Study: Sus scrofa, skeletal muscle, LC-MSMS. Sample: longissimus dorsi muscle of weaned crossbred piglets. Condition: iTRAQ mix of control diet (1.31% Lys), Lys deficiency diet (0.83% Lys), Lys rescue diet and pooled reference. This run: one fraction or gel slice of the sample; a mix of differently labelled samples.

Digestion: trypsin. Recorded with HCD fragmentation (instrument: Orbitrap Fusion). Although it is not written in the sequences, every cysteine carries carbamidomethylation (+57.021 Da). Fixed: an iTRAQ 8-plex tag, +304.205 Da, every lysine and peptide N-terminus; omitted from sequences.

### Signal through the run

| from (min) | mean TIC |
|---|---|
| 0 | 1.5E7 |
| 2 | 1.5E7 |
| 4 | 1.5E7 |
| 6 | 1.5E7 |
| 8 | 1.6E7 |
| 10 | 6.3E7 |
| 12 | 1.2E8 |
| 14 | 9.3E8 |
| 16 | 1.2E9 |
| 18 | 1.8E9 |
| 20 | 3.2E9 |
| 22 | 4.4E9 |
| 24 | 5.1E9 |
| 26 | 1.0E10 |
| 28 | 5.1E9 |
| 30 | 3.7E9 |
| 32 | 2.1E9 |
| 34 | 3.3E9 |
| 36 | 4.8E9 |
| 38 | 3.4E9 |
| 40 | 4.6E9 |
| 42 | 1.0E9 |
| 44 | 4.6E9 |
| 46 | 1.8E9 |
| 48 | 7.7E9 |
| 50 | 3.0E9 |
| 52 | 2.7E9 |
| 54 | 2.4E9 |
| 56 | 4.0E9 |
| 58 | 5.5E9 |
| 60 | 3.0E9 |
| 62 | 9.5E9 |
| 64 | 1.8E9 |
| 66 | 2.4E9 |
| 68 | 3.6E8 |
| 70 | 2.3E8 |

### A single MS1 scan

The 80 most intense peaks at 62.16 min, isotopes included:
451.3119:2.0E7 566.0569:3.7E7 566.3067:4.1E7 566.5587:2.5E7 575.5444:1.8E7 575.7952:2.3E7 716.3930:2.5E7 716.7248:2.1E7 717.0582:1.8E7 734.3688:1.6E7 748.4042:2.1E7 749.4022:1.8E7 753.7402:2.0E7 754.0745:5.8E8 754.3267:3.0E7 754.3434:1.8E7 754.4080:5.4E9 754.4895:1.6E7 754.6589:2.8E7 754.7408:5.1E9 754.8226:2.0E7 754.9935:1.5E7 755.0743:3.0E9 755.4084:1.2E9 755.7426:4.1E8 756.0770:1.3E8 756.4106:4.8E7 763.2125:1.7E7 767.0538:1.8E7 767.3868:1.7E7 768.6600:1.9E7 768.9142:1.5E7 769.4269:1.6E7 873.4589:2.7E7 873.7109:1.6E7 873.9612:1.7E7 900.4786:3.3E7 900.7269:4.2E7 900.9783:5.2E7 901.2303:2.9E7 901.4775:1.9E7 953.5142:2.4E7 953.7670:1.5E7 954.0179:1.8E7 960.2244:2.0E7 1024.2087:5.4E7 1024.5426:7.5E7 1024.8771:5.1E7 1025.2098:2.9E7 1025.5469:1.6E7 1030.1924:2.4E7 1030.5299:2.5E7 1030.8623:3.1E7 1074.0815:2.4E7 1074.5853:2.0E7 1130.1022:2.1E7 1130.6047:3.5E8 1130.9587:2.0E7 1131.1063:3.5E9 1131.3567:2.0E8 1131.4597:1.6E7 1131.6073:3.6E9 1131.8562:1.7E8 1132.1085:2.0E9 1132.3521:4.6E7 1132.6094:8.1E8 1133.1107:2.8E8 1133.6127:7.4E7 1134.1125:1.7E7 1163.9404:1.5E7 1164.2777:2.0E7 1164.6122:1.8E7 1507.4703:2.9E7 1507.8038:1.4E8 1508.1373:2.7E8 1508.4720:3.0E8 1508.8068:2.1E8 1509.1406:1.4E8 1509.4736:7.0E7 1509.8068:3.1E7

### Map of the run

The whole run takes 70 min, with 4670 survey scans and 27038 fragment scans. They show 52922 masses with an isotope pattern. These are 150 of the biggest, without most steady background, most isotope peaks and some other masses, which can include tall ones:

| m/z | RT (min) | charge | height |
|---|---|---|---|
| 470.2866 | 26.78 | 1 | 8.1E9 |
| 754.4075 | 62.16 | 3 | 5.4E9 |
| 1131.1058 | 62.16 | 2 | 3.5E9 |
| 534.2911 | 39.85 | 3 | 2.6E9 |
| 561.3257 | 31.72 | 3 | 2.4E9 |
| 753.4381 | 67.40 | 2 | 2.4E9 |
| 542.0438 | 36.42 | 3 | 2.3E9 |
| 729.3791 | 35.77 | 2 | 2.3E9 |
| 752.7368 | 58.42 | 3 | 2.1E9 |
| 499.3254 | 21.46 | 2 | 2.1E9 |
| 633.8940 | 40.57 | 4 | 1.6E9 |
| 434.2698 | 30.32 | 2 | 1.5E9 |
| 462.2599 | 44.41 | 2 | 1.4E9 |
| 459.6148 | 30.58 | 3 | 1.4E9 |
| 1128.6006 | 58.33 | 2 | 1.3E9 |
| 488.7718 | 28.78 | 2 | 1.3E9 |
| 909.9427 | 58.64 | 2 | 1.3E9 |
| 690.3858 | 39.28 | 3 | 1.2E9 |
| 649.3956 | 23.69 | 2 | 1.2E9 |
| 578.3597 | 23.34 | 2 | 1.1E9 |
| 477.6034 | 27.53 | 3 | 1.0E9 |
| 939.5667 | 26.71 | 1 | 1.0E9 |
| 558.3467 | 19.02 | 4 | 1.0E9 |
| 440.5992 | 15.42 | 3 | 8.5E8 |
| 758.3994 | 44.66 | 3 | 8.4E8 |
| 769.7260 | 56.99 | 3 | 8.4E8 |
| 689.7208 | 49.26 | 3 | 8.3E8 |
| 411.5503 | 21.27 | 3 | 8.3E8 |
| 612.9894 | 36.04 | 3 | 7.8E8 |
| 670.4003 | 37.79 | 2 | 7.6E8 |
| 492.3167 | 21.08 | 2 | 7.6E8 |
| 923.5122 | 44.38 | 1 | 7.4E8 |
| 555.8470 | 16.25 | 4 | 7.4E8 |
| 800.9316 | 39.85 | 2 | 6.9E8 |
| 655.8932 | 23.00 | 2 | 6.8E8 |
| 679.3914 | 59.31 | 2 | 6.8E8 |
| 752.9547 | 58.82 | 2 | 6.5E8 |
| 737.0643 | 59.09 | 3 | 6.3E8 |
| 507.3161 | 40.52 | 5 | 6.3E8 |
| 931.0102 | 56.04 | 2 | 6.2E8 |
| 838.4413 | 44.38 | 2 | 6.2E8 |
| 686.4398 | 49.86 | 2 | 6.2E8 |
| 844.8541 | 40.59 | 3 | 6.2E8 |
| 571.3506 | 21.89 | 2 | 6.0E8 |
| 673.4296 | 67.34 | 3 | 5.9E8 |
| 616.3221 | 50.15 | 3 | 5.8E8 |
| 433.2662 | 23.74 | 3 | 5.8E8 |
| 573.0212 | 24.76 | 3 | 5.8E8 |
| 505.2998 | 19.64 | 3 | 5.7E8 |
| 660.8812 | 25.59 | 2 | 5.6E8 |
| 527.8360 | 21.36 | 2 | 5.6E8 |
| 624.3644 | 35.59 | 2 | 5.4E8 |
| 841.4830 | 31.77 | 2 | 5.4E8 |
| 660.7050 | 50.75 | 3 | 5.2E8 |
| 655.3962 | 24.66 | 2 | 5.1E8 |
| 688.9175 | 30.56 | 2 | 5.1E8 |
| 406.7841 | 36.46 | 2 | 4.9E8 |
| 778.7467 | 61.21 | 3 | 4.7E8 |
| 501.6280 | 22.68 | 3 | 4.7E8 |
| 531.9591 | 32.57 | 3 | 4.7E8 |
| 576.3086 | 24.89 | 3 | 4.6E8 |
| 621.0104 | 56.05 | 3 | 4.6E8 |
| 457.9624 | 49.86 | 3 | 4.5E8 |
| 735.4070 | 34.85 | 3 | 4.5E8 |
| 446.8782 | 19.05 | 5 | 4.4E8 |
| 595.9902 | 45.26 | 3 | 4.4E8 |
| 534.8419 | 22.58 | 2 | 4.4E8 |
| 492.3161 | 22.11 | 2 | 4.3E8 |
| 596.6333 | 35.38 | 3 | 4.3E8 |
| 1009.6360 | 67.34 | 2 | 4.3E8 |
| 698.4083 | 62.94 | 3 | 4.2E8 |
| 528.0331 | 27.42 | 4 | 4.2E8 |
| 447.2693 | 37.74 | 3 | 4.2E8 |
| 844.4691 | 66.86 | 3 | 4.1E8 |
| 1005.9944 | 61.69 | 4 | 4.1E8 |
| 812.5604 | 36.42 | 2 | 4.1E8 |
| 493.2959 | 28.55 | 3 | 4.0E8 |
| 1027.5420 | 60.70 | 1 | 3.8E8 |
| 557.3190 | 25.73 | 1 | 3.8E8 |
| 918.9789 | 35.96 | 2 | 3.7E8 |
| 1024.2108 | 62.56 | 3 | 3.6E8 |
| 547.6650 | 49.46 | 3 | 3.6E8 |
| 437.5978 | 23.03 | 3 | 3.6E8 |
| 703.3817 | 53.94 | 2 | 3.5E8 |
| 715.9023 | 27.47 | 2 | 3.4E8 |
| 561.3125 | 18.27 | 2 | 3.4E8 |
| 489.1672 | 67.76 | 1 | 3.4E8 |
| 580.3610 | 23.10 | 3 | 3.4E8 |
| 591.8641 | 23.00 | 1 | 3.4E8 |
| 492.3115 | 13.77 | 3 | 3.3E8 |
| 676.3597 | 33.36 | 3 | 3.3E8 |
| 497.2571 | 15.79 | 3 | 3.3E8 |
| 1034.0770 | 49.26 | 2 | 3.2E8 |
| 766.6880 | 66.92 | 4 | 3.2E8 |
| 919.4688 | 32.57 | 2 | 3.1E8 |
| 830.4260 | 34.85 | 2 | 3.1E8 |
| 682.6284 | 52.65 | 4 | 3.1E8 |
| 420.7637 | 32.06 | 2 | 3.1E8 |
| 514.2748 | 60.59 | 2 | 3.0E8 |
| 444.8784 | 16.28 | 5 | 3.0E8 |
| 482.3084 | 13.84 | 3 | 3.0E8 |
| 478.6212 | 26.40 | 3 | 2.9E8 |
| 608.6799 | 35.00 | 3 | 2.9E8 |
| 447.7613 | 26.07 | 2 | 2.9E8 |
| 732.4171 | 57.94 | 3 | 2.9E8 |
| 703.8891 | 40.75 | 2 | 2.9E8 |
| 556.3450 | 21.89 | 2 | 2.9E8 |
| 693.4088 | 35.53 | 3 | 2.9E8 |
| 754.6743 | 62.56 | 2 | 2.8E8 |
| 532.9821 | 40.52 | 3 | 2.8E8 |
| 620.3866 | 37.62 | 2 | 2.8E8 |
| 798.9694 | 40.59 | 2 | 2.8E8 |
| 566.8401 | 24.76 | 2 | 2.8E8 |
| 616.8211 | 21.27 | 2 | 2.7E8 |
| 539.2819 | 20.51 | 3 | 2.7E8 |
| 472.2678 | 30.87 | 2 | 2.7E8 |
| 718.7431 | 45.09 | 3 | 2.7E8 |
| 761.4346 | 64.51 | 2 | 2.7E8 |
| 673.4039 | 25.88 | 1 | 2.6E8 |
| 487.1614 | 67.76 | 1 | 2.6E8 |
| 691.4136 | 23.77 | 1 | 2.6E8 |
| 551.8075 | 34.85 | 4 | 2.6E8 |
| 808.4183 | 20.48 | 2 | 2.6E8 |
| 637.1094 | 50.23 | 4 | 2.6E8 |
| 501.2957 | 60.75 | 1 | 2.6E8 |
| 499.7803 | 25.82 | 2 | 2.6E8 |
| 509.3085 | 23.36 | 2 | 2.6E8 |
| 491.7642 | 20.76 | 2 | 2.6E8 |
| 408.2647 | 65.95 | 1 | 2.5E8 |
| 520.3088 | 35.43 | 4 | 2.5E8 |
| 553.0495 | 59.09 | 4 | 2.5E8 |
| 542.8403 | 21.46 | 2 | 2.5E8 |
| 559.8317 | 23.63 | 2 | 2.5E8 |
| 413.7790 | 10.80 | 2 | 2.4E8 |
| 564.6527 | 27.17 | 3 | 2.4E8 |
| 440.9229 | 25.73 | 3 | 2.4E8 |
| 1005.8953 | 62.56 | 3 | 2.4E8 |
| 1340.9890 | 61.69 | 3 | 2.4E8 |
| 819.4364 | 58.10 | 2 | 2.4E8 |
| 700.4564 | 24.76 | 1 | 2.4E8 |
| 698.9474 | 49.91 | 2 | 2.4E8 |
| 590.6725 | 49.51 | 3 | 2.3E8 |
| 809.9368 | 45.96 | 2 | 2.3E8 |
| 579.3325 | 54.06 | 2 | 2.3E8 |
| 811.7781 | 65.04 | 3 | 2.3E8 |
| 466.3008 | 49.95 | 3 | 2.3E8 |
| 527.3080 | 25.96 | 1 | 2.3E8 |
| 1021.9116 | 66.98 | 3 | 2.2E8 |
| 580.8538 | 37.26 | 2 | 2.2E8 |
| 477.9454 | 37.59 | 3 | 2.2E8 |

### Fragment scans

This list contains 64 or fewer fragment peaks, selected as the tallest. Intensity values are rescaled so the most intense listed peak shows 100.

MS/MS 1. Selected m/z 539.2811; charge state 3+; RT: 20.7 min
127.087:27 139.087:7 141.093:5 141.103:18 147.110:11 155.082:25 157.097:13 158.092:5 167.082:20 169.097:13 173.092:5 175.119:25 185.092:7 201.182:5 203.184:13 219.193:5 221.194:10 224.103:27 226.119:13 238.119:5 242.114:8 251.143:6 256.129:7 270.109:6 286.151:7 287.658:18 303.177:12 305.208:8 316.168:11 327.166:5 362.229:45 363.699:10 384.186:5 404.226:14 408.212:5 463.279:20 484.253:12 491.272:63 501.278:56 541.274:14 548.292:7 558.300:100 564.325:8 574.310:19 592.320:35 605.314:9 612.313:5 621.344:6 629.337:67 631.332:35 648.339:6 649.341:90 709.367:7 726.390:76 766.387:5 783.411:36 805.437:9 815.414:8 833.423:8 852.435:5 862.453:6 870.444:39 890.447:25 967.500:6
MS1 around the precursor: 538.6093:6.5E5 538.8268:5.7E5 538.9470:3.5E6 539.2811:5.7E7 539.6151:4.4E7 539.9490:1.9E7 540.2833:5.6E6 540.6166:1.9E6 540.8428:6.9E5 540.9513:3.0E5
Assignments:
127.087: GP-CO internal
141.103: PA-CO internal
155.082: GP internal
157.097: PS-CO internal
158.092: y1-NH3
167.082: PS-H2O internal
169.097: PA internal
175.119: y1
185.092: PS internal
224.103: GPS-H2O internal
226.119: GPA internal
238.119: TGP-H2O internal
242.114: GPS internal
251.143: y5^2+
256.129: TGP internal
286.151: y3-NH3
303.177: y3
327.166: AGPT internal
363.699: y8^2+
404.226: y4
463.279: a2
484.253: y11^2+
491.272: b2
501.278: y5
541.274: y6-NH3
558.300: y6
564.325: a3
574.310: b3-H2O
592.320: b3
612.313: y7-NH3
629.337: y7
631.332: b4-H2O
649.341: b4
709.367: y8-NH3
726.390: y8
766.387: y9-NH3
783.411: y9
815.414: b6-H2O
852.435: y10-H2O
862.453: a7
870.444: y10
890.447: b7
967.500: y11
Proposed peptide: GETGPSGPAGPTGAR (very high)

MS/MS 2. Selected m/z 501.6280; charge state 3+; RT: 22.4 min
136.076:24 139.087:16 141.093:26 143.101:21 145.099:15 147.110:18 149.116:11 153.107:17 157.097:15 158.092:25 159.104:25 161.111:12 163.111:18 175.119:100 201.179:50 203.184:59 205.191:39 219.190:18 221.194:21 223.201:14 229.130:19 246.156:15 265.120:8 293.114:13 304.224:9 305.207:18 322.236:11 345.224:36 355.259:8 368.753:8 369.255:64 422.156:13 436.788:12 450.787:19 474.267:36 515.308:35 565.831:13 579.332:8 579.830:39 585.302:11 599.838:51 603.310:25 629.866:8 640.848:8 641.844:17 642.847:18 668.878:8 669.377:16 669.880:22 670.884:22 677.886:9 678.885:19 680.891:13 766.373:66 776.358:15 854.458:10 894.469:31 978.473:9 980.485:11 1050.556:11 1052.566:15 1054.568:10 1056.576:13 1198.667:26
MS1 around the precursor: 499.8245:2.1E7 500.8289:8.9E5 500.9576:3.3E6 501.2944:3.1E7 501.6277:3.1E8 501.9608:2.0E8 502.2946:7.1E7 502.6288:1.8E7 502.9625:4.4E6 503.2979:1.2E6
Assignments:
136.076: Imm-Y
158.092: y1-NH3
175.119: y1
229.130: y2-NH3
246.156: y2
345.224: y3
422.156: YEE internal
450.787: b2^2+
474.267: y4
515.308: b3^2+
579.830: b4^2+
585.302: y5-H2O
603.310: y5
766.373: y6
Proposed peptide: KYEEVAR (very high)

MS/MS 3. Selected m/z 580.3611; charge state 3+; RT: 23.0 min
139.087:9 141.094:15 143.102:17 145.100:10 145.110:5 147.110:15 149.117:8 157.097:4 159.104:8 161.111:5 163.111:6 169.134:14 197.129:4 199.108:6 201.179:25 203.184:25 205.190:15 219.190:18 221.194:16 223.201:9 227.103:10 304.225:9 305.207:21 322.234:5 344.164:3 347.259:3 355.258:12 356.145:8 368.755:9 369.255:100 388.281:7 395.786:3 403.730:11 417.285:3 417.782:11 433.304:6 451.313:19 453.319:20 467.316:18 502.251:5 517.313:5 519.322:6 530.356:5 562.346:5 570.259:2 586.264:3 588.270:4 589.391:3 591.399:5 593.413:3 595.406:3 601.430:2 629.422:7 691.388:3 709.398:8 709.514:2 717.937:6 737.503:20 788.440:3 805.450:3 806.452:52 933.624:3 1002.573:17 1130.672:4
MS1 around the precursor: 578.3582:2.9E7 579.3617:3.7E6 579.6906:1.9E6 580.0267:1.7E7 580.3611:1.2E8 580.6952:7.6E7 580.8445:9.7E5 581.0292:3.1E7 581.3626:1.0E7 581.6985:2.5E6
Assignments:
305.207: tag ion
369.255: b1^2+
403.730: y4^2+
417.782: b2^2+
433.304: y1-H2O
451.313: y1
467.316: b3^2+
562.346: y2-H2O
691.388: y3-H2O
709.398: y3
709.514: a1
737.503: b1
788.440: y4-H2O
806.452: y4
933.624: b3
1002.573: y6
Proposed peptide: KPVPEEK (very high)

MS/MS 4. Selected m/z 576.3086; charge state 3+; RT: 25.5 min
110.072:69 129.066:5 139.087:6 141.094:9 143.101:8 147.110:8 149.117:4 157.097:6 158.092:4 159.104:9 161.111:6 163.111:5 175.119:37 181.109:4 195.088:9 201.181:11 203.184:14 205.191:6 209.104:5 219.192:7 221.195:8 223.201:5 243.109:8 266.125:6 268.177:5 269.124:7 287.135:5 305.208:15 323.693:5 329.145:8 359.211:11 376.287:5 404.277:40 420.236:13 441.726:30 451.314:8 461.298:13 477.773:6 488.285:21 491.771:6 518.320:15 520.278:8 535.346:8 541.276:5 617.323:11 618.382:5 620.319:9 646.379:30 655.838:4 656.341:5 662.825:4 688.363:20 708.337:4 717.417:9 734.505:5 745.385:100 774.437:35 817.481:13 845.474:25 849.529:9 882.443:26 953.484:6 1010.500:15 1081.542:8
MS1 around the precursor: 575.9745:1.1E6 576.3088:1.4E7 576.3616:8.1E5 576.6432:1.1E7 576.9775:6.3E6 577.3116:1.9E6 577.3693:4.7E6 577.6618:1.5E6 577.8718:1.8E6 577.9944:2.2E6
Assignments:
110.072: Imm-H
129.066: AG internal
158.092: y1-NH3
175.119: y1
181.109: AH-CO internal
195.088: HG internal
209.104: AH internal
243.109: GGQ internal
266.125: GAH internal
287.135: y2-NH3
329.145: GAEA internal
376.287: a1
404.277: b1
441.726: y8^2+
461.298: b2
488.285: y4
491.771: b8^2+
518.320: b3
520.278: b9^2+
541.276: y11^2+
617.323: y5
618.382: a4
620.319: b11^2+
646.379: b4
655.838: b12^2+
656.341: b12^2+ iso1
688.363: y6
717.417: b5
745.385: y7
774.437: b6
817.481: a7
845.474: b7
882.443: y8
953.484: y9
1010.500: y10
1081.542: y11
Proposed peptide: VGGQAGAHGAEALER (very high)

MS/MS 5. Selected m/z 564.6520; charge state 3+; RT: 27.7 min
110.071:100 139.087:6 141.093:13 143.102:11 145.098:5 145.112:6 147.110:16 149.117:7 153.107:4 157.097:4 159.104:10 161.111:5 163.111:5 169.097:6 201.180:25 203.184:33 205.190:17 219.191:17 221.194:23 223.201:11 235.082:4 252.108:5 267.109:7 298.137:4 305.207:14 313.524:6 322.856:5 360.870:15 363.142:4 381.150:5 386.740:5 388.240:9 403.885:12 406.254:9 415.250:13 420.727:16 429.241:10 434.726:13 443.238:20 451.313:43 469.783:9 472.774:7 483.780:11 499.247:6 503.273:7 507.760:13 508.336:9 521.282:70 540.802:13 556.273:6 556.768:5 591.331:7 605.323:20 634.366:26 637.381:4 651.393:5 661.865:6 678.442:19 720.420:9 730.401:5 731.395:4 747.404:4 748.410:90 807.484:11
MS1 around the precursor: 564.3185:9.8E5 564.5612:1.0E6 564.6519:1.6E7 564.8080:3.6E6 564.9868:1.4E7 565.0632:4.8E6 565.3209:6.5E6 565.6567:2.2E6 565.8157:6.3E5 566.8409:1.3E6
Assignments:
110.071: Imm-H
252.108: NH internal
267.109: HE internal
363.142: NHE-H2O internal
381.150: NHE internal
406.254: b1
434.726: b5-NH3^2+
443.238: b5^2+
451.313: y1
472.774: y5^2+
499.247: b6-NH3^2+
503.273: b2-H2O
507.760: b6^2+
521.282: b2
556.273: b7-NH3^2+
634.366: b3
678.442: y3
720.420: a4
730.401: b4-H2O
748.410: b4
807.484: y4
Proposed peptide: TDLNHENLK (very high)

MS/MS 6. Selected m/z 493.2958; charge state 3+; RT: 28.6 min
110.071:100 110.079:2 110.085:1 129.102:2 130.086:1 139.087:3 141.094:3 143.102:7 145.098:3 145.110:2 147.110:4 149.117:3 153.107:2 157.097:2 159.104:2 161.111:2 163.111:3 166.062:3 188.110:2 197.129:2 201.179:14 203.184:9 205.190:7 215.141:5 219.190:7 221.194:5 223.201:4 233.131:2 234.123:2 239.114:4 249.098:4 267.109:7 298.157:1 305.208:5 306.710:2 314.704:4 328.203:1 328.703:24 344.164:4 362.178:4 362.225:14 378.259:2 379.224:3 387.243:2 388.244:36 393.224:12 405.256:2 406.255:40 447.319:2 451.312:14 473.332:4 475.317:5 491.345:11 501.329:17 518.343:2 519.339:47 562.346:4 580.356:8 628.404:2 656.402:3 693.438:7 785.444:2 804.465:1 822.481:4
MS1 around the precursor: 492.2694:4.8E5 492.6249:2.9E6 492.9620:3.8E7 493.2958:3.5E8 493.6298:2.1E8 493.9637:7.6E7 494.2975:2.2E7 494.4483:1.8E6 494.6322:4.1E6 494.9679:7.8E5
Assignments:
110.071: Imm-H
239.114: HE-CO internal
249.098: HE-H2O internal
267.109: HE internal
305.208: tag ion
328.703: b3^2+
378.259: a1
393.224: b4^2+
406.255: b1
451.312: y1
491.345: a2
501.329: b2-H2O
519.339: b2
562.346: y2-H2O
580.356: y2
628.404: a3
656.402: b3
693.438: y3
785.444: b4
804.465: y4-H2O
822.481: y4
Proposed peptide: TIHELEK (very high)

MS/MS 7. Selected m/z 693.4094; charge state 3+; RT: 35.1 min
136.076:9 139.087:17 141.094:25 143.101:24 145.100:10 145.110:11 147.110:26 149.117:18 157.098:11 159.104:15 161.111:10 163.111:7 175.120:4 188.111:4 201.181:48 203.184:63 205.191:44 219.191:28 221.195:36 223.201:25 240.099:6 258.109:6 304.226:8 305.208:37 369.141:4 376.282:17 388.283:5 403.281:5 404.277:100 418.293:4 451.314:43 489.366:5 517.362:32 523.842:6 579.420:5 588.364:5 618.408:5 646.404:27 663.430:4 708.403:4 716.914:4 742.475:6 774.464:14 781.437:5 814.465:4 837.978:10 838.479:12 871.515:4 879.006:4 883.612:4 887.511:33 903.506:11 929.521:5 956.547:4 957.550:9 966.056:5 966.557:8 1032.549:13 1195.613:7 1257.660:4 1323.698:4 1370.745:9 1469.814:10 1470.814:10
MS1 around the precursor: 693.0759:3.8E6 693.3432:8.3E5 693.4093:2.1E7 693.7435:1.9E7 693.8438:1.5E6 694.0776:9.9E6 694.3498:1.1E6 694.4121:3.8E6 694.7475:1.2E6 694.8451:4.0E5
Assignments:
136.076: Imm-Y
376.282: a1
404.277: b1
451.314: y1
489.366: a2
517.362: b2
523.842: y3^2+
588.364: y4^2+
618.408: a3
646.404: b3
708.403: y6-NH3^2+
716.914: y6^2+
774.464: b4
781.437: y7^2+
814.465: b8^2+
837.978: y8^2+
838.479: y8^2+ iso1
883.612: y2
903.506: b5
1032.549: b6
1195.613: b7
Proposed peptide: VLEQEEYKK (very high)

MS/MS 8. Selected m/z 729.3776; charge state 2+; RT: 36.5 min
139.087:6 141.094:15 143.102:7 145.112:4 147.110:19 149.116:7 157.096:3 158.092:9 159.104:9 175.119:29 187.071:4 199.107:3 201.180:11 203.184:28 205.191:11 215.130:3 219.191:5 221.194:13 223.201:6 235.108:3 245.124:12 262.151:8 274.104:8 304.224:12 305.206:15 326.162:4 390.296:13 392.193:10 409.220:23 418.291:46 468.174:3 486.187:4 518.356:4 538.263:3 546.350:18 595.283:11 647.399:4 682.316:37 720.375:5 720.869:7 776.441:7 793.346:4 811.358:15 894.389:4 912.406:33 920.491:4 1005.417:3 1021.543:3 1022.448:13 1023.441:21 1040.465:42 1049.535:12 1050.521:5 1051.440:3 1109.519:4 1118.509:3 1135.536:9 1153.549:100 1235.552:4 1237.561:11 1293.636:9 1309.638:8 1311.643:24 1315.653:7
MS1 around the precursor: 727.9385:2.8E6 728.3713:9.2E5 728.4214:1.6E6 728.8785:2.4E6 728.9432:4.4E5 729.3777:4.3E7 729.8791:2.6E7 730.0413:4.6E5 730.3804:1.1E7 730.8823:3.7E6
Assignments:
158.092: y1-NH3
175.119: y1
187.071: GE internal
235.108: FS internal
245.124: y2-NH3
262.151: y2
274.104: ESG internal
392.193: y3-NH3
409.220: y3
518.356: a2
538.263: y4
546.350: b2
595.283: y5
647.399: b3
682.316: y6
720.375: p-H2O^2+
720.869: p-NH3^2+
776.441: b4
793.346: y7-H2O
811.358: y7
894.389: y8-H2O
912.406: y8
920.491: b6
1021.543: a7
1022.448: y9-H2O
1023.441: y9-NH3
1040.465: y9
1049.535: b7
Proposed peptide: LQTESGEFSR (very high)

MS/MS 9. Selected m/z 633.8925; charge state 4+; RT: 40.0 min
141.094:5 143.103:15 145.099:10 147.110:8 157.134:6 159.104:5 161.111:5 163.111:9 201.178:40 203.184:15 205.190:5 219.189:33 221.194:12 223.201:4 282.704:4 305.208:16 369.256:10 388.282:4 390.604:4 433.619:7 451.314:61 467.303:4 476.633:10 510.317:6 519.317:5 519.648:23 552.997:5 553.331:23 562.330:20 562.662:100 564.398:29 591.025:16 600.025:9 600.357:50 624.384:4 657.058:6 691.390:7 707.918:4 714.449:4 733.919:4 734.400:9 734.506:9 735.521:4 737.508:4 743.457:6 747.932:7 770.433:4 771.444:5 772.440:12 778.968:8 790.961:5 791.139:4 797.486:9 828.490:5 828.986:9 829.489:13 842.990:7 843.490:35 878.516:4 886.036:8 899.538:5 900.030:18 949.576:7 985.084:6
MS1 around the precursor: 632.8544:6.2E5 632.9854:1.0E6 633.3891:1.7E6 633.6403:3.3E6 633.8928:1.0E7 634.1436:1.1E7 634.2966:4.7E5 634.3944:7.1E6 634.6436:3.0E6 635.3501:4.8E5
Assignments:
282.704: y2^2+
305.208: tag ion
369.256: b1^2+
390.604: b2^3+
433.619: b3^3+
451.314: y1
476.633: b4^3+
519.648: b5^3+
562.662: b6^3+
564.398: y2
600.357: b7^3+
657.058: b9^3+
691.390: KEE internal
714.449: b4^2+
734.506: y4
737.508: b1
778.968: b5^2+
843.490: b6^2+
900.030: b7^2+
985.084: b9^2+
Proposed peptide: KKEEEELVALK (very high)

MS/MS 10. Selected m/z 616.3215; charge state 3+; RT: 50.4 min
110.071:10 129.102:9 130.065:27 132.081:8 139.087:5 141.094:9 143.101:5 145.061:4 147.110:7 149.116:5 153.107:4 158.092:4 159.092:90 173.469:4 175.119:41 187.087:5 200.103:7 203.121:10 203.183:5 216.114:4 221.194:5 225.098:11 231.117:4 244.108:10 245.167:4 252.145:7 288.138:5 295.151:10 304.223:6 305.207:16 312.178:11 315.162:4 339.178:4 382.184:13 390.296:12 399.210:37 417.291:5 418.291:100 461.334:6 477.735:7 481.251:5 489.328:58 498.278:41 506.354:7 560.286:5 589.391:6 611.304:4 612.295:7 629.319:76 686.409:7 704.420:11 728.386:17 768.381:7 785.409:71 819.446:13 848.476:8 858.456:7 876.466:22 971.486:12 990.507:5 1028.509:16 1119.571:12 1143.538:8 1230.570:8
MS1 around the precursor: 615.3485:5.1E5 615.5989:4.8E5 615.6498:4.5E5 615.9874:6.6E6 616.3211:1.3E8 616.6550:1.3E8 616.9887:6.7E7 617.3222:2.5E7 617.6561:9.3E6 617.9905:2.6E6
Assignments:
110.071: Imm-H
158.092: y1-NH3
159.092: Imm-W
175.119: y1
200.103: AQ internal
203.121: VM-CO internal
216.114: GW-CO internal
225.098: SH internal
231.117: VM internal
244.108: GW internal
288.138: GVM internal
295.151: y2-NH3
312.178: y2
315.162: y5^2+
382.184: y3-NH3
399.210: y3
418.291: b1
461.334: a2
477.735: y8-NH3^2+
481.251: y4-NH3
489.328: b2
498.278: y4
589.391: a3
611.304: y5-H2O
612.295: y5-NH3
629.319: y5
686.409: b4-H2O
704.420: b4
728.386: y6
768.381: y7-NH3
785.409: y7
819.446: b5
848.476: a6
858.456: b6-H2O
876.466: b6
971.486: y8
1028.509: y9
1119.571: b8
1143.538: y10
1230.570: y11
Proposed peptide: LAQSN[Deamidated]GWGVMVSHR (very high)

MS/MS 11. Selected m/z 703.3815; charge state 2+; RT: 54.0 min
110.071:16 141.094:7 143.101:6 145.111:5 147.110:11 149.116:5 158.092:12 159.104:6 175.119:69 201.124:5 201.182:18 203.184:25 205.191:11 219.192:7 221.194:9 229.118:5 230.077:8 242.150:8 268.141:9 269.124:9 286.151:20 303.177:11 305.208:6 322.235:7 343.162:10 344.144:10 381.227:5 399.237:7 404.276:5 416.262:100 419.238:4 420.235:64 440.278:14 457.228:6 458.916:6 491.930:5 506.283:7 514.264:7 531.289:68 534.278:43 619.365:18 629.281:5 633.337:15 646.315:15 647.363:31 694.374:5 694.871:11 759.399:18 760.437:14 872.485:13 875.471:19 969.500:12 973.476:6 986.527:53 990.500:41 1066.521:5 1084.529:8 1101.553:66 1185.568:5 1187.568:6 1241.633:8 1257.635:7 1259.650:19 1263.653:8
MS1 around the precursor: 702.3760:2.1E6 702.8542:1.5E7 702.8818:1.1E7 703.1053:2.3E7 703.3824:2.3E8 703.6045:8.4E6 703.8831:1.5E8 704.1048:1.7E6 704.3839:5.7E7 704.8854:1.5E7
Assignments:
158.092: y1-NH3
175.119: y1
201.124: LD-CO internal
229.118: LD internal
242.150: LQ internal
286.151: y2-NH3
303.177: y2
344.144: LDD internal
399.237: y3-NH3
416.262: y3
420.235: b1
457.228: LLDD internal
506.283: a2
514.264: y4-NH3
531.289: y4
534.278: b2
619.365: a3
629.281: y5-NH3
646.315: y5
647.363: b3
694.374: p-H2O^2+
694.871: p-NH3^2+
759.399: y6
872.485: y7
875.471: b5
969.500: y8-NH3
973.476: b6-NH3
986.527: y8
990.500: b6
Proposed peptide: DNLLDDLQR (very high)

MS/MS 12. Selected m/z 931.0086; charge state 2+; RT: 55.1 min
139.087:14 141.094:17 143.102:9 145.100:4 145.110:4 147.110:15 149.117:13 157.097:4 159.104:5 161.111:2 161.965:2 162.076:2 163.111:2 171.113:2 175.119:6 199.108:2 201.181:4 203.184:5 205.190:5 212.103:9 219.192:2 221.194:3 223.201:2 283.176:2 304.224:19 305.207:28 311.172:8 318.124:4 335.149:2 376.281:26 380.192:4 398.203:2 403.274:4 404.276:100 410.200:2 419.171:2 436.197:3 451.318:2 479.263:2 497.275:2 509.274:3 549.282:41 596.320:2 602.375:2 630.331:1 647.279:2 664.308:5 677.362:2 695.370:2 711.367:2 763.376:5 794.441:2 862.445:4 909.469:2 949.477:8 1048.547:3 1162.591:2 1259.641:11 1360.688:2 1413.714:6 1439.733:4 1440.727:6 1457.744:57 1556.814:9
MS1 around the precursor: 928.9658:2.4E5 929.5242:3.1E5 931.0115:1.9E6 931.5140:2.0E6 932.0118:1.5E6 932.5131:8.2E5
Assignments:
171.113: PT-CO internal
175.119: y1
199.108: PT internal
212.103: PN internal
311.172: PNV internal
318.124: y2-NH3
335.149: y2
398.203: PNVS internal
410.200: PTPN internal
419.171: y3-NH3
436.197: y3
497.275: PNVSV internal
509.274: PTPNV internal
549.282: y4
602.375: b3
647.279: y5-NH3
664.308: y5
763.376: y6
862.445: y7
949.477: y8
1048.547: y9
1162.591: y10
1259.641: y11
1360.688: y12
1439.733: y13-H2O
1440.727: y13-NH3
1457.744: y13
Proposed peptide: VPTPNVSVVDLTCR (very high)

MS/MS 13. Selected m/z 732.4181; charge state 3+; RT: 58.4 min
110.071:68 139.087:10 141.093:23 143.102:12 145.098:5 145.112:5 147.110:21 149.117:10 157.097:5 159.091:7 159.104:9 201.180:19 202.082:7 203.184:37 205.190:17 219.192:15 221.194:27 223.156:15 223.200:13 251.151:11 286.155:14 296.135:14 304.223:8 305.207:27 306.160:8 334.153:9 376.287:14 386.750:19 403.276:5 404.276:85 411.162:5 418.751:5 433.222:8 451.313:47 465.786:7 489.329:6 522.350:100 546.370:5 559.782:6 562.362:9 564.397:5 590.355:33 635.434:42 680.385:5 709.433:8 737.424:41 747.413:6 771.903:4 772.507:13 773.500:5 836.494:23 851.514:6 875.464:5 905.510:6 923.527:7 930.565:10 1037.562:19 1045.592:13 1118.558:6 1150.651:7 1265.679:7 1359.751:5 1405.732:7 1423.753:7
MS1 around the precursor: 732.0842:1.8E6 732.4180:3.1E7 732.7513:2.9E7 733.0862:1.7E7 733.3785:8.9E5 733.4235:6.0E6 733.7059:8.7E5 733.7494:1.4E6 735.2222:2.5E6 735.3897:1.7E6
Assignments:
110.071: Imm-H
159.091: Imm-W
202.082: SN internal
223.156: HI-CO internal
251.151: HI internal
296.135: GTH internal
306.160: WF-CO internal
334.153: WF internal
376.287: a1
386.750: y4^2+
404.276: b1
411.162: DGTH internal
433.222: WFV internal
451.313: y1
465.786: y6^2+
522.350: y2
562.362: a2
590.355: b2
635.434: y3
680.385: y10^2+
709.433: a3
737.424: b3
771.903: b11-H2O^2+
772.507: y4
836.494: b4
905.510: b5-H2O
923.527: b5
930.565: y6
1037.562: b6
1045.592: y7
1150.651: b7
1265.679: b8
1359.751: y10
1405.732: b10-H2O
1423.753: b10
Proposed peptide: VWFVSNIDGTHIAK (very high)

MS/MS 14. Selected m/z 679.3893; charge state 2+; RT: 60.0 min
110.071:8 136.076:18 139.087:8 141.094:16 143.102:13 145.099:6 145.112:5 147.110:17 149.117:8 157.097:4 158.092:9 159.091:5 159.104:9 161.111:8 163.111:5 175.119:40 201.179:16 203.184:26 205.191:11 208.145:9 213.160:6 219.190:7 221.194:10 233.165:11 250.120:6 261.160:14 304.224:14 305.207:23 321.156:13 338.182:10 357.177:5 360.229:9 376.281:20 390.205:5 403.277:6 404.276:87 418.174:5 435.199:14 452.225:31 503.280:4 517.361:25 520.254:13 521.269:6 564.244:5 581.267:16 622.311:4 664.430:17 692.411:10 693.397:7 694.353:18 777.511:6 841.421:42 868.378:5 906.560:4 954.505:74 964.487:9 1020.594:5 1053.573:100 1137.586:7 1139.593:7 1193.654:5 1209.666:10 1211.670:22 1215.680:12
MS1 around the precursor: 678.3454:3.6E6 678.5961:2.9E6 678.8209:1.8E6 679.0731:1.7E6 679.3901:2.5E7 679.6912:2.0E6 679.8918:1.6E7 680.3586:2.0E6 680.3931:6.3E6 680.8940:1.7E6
Assignments:
136.076: Imm-Y
158.092: y1-NH3
175.119: y1
233.165: IF-CO internal
261.160: IF internal
321.156: y2-NH3
338.182: y2
357.177: LEN internal
376.281: a1
390.205: FLE internal
404.276: b1
435.199: y3-NH3
452.225: y3
517.361: b2
564.244: y4-NH3
581.267: y4
664.430: b3
694.353: y5
777.511: b4
841.421: y6
906.560: b5
954.505: y7
1020.594: b6
Proposed peptide: VIFLENYR (very high)

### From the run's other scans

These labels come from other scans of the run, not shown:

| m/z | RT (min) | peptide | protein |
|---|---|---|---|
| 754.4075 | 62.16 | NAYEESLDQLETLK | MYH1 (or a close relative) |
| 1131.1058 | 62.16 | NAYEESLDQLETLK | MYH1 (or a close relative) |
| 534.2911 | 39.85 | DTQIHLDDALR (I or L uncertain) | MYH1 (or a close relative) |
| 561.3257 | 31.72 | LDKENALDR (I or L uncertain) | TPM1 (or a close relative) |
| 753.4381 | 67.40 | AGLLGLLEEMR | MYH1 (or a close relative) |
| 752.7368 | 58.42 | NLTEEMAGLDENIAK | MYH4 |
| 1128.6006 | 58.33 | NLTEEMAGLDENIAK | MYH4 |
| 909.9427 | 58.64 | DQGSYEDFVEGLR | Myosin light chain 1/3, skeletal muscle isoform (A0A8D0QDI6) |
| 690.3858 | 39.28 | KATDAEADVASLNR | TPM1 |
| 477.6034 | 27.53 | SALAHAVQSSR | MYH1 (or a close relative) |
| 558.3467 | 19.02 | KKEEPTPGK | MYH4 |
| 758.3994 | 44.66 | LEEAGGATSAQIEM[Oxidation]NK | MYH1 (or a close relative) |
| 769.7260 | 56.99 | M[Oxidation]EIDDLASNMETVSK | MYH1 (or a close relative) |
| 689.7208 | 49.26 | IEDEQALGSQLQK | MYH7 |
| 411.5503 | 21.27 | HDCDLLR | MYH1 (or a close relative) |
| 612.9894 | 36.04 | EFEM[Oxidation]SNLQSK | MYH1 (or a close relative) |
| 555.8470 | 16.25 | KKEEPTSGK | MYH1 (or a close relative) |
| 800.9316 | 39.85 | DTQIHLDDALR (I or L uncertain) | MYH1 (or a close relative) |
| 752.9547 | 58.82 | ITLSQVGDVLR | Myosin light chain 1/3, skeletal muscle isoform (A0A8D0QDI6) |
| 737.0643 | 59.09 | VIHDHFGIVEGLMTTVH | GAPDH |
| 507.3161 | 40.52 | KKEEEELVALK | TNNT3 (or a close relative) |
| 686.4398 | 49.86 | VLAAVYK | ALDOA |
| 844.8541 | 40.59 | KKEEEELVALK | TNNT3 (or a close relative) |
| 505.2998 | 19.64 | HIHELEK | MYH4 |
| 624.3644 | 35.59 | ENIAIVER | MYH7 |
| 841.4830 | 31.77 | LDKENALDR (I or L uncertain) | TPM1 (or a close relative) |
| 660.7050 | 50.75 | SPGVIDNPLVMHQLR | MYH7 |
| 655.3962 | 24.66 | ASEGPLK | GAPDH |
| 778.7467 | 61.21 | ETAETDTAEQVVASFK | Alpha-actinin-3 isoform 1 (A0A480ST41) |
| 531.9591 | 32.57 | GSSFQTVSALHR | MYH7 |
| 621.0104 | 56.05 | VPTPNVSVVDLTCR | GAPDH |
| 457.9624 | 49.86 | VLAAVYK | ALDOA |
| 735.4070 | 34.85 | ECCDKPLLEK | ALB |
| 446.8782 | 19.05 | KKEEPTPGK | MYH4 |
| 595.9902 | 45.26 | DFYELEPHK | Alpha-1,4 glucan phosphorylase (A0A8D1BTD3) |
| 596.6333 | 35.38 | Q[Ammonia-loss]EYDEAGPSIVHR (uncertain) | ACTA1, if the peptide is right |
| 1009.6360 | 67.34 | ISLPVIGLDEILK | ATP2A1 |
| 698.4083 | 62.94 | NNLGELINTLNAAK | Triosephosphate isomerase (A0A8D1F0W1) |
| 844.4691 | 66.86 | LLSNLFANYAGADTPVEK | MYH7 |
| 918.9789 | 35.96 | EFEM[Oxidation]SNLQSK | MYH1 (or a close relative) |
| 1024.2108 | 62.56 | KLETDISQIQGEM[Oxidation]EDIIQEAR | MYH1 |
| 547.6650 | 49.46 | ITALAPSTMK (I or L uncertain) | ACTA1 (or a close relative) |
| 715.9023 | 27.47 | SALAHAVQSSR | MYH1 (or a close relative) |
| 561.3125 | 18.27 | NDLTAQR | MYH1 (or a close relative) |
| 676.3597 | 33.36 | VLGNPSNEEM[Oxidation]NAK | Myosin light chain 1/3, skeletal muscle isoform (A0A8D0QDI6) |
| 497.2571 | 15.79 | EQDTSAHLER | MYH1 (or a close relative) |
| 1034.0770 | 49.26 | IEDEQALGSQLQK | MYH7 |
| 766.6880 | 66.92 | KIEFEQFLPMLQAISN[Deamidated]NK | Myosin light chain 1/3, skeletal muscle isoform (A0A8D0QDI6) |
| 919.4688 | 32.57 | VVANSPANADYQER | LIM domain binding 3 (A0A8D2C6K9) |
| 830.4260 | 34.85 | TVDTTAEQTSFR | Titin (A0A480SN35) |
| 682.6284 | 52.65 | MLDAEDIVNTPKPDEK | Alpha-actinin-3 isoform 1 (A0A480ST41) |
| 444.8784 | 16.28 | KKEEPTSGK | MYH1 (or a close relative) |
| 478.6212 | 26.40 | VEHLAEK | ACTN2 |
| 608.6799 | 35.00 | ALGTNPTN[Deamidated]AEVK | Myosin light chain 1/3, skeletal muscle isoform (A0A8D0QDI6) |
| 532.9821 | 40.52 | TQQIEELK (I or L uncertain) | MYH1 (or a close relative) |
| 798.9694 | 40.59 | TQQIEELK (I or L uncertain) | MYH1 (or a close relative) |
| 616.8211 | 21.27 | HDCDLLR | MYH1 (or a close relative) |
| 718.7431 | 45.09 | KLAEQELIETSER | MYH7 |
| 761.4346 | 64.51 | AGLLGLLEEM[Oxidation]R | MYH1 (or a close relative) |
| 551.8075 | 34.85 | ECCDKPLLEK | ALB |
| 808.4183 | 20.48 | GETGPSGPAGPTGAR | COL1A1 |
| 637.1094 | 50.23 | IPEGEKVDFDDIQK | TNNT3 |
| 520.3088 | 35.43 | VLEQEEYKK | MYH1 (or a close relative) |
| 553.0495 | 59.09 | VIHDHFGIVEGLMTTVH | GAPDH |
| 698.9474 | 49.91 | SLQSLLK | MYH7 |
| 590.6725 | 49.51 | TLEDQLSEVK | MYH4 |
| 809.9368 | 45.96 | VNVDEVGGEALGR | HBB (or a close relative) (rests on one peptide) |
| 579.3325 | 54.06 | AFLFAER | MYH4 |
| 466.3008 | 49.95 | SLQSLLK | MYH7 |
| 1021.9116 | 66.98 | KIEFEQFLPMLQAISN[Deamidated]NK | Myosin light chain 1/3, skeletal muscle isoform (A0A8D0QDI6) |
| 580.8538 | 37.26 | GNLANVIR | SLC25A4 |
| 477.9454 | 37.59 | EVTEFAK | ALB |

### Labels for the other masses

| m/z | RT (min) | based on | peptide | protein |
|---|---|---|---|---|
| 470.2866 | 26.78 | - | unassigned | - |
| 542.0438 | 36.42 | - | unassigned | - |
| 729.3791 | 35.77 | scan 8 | LQTESGEFSR | MYH4 (or a close relative) |
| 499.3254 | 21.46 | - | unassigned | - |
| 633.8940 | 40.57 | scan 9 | KKEEEELVALK | TNNT3 (or a close relative) |
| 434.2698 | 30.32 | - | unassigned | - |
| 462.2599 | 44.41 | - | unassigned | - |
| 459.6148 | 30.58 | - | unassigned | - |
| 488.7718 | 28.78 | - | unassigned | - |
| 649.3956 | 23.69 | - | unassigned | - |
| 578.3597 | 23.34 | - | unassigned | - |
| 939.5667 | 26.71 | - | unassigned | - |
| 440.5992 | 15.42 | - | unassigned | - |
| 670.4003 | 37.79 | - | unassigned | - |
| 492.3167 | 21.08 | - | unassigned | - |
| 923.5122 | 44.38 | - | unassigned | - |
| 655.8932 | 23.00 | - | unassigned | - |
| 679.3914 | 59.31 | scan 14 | VIFLENYR | Alpha-1,4 glucan phosphorylase (A0A8D1BTD3) |
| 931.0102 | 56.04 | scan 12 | VPTPNVSVVDLTCR | GAPDH |
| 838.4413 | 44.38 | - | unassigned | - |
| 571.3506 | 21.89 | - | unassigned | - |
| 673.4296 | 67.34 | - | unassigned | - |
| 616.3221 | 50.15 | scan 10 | LAQSN[Deamidated]GWGVMVSHR | ENO3 |
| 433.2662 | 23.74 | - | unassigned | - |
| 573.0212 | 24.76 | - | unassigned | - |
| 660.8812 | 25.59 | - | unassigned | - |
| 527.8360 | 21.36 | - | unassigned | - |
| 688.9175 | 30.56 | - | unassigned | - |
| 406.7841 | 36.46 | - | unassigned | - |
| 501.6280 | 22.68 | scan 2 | KYEEVAR | TPM1 (or a close relative) |
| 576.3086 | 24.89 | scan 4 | VGGQAGAHGAEALER | HBA (or a close relative) |
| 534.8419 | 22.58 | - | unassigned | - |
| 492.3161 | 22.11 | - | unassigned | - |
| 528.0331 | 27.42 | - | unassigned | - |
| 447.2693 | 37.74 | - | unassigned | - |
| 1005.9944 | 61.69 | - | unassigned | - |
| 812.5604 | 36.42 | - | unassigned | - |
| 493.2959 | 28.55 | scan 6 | TIHELEK | MYH7 |
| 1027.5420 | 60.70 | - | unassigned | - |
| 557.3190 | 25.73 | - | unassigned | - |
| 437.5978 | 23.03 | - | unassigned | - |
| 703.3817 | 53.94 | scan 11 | DNLLDDLQR | DES |
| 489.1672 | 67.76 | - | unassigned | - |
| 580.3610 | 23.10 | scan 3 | KPVPEEK | Titin (A0A480SN35) |
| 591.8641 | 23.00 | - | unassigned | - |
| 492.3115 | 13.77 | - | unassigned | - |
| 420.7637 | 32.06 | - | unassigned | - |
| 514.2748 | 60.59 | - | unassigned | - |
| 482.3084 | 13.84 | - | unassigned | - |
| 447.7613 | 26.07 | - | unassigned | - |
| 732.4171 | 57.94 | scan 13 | VWFVSNIDGTHIAK | GPI |
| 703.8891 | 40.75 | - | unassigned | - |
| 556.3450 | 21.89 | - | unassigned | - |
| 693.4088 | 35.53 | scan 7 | VLEQEEYKK | MYH1 (or a close relative) |
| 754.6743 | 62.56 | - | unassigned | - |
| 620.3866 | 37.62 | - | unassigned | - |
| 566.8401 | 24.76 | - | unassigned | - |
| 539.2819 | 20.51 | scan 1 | GETGPSGPAGPTGAR | COL1A1 |
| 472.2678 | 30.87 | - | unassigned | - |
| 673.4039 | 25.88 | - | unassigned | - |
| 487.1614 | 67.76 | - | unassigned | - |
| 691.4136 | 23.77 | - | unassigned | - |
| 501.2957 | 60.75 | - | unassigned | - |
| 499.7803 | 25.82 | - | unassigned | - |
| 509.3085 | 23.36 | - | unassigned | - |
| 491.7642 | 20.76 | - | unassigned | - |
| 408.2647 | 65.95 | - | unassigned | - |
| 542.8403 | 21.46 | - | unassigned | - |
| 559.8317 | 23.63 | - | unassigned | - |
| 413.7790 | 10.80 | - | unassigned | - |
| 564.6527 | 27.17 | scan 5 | TDLNHENLK | CKM |
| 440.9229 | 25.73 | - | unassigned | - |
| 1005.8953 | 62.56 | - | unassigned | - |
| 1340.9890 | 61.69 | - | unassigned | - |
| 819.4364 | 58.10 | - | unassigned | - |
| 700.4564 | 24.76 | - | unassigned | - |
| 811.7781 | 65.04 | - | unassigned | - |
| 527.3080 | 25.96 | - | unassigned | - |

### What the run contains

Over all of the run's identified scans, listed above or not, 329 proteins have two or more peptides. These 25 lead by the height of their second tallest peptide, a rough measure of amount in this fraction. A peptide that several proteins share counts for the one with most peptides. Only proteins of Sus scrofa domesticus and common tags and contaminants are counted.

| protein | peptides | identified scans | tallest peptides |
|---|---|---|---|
| Myosin-1 (MYH1, Q9TV61) | 114 | 657 | 5.5E9 5.4E9 2.6E9 |
| Myosin-4 (MYH4, Q9TV62) | 22 | 126 | 2.3E9 2.1E9 1.0E9 |
| Tropomyosin alpha-1 chain (TPM1, P42639) | 13 | 74 | 2.4E9 1.2E9 4.7E8 |
| Myosin light chain 1/3, skeletal muscle isoform (A0A8D0QDI6) | 19 | 120 | 1.3E9 6.5E8 4.5E8 |
| Glyceraldehyde-3-phosphate dehydrogenase (GAPDH, P00355) | 17 | 105 | 1.2E9 6.3E8 6.2E8 |
| Myosin-7 (MYH7, P79293) | 44 | 179 | 8.3E8 5.4E8 5.2E8 |
| Alpha-1,4 glucan phosphorylase (A0A8D1BTD3) | 18 | 61 | 6.8E8 4.4E8 4.6E7 |
| Actin, alpha skeletal muscle (ACTA1, P68137) | 29 | 84 | 4.3E8 3.6E8 4.1E7 |
| Titin (A0A480SN35) | 290 | 753 | 3.4E8 3.1E8 2.1E8 |
| Alpha-actinin-3 isoform 1 (A0A480ST41) | 13 | 60 | 4.7E8 3.1E8 1.4E8 |
| Troponin T, fast skeletal muscle (TNNT3, Q75NG9) | 8 | 58 | 1.6E9 2.6E8 1.3E8 |
| Creatine kinase M-type (CKM, Q5XLD3) | 16 | 77 | 3.9E8 2.4E8 1.2E8 |
| Albumin (ALB, P08835) | 21 | 77 | 4.5E8 2.2E8 1.7E8 |
| Fructose-bisphosphate aldolase (ALDOA, A0A8D1HN75) | 22 | 58 | 6.2E8 1.9E8 3.1E7 |
| SH3 domain-containing protein (A0A8D1MNM1) | 84 | 224 | 1.8E8 1.8E8 1.1E8 |
| Alpha1 chain of type I collagen (COL1A1, A0A1S7J210) | 8 | 47 | 2.7E8 1.4E8 1.1E8 |
| Glucose-6-phosphate isomerase (GPI, P08059) | 8 | 22 | 2.9E8 1.4E8 1.2E7 |
| F-actin cross-linking protein (ACTN2, F1RHL9) | 22 | 60 | 2.9E8 1.3E8 1.1E8 |
| PDZ and LIM domain 5 (PDLIM5, A0A8D1KNL1) | 3 | 16 | 2.0E8 1.3E8 2.0E5 |
| Myosin-binding protein C, slow-type (A0A480SD24) | 19 | 62 | 2.0E8 1.2E8 7.0E7 |
| Filamin C (FLNC, A0A8D0QL10) | 22 | 48 | 1.1E8 9.1E7 8.1E7 |
| LIM domain binding 3 (A0A8D2C6K9) | 9 | 26 | 3.1E8 8.1E7 1.2E7 |
| Calcium-transporting ATPase (ATP2A1, A0A8D1AY45) | 15 | 38 | 4.3E8 7.6E7 7.3E7 |
| Alpha2 chain of type I collagen (COL1A2, A0A1S7J1Y9) | 10 | 31 | 1.0E8 7.3E7 5.4E6 |
| Desmin (DES, P02540) | 13 | 34 | 3.5E8 6.9E7 5.8E7 |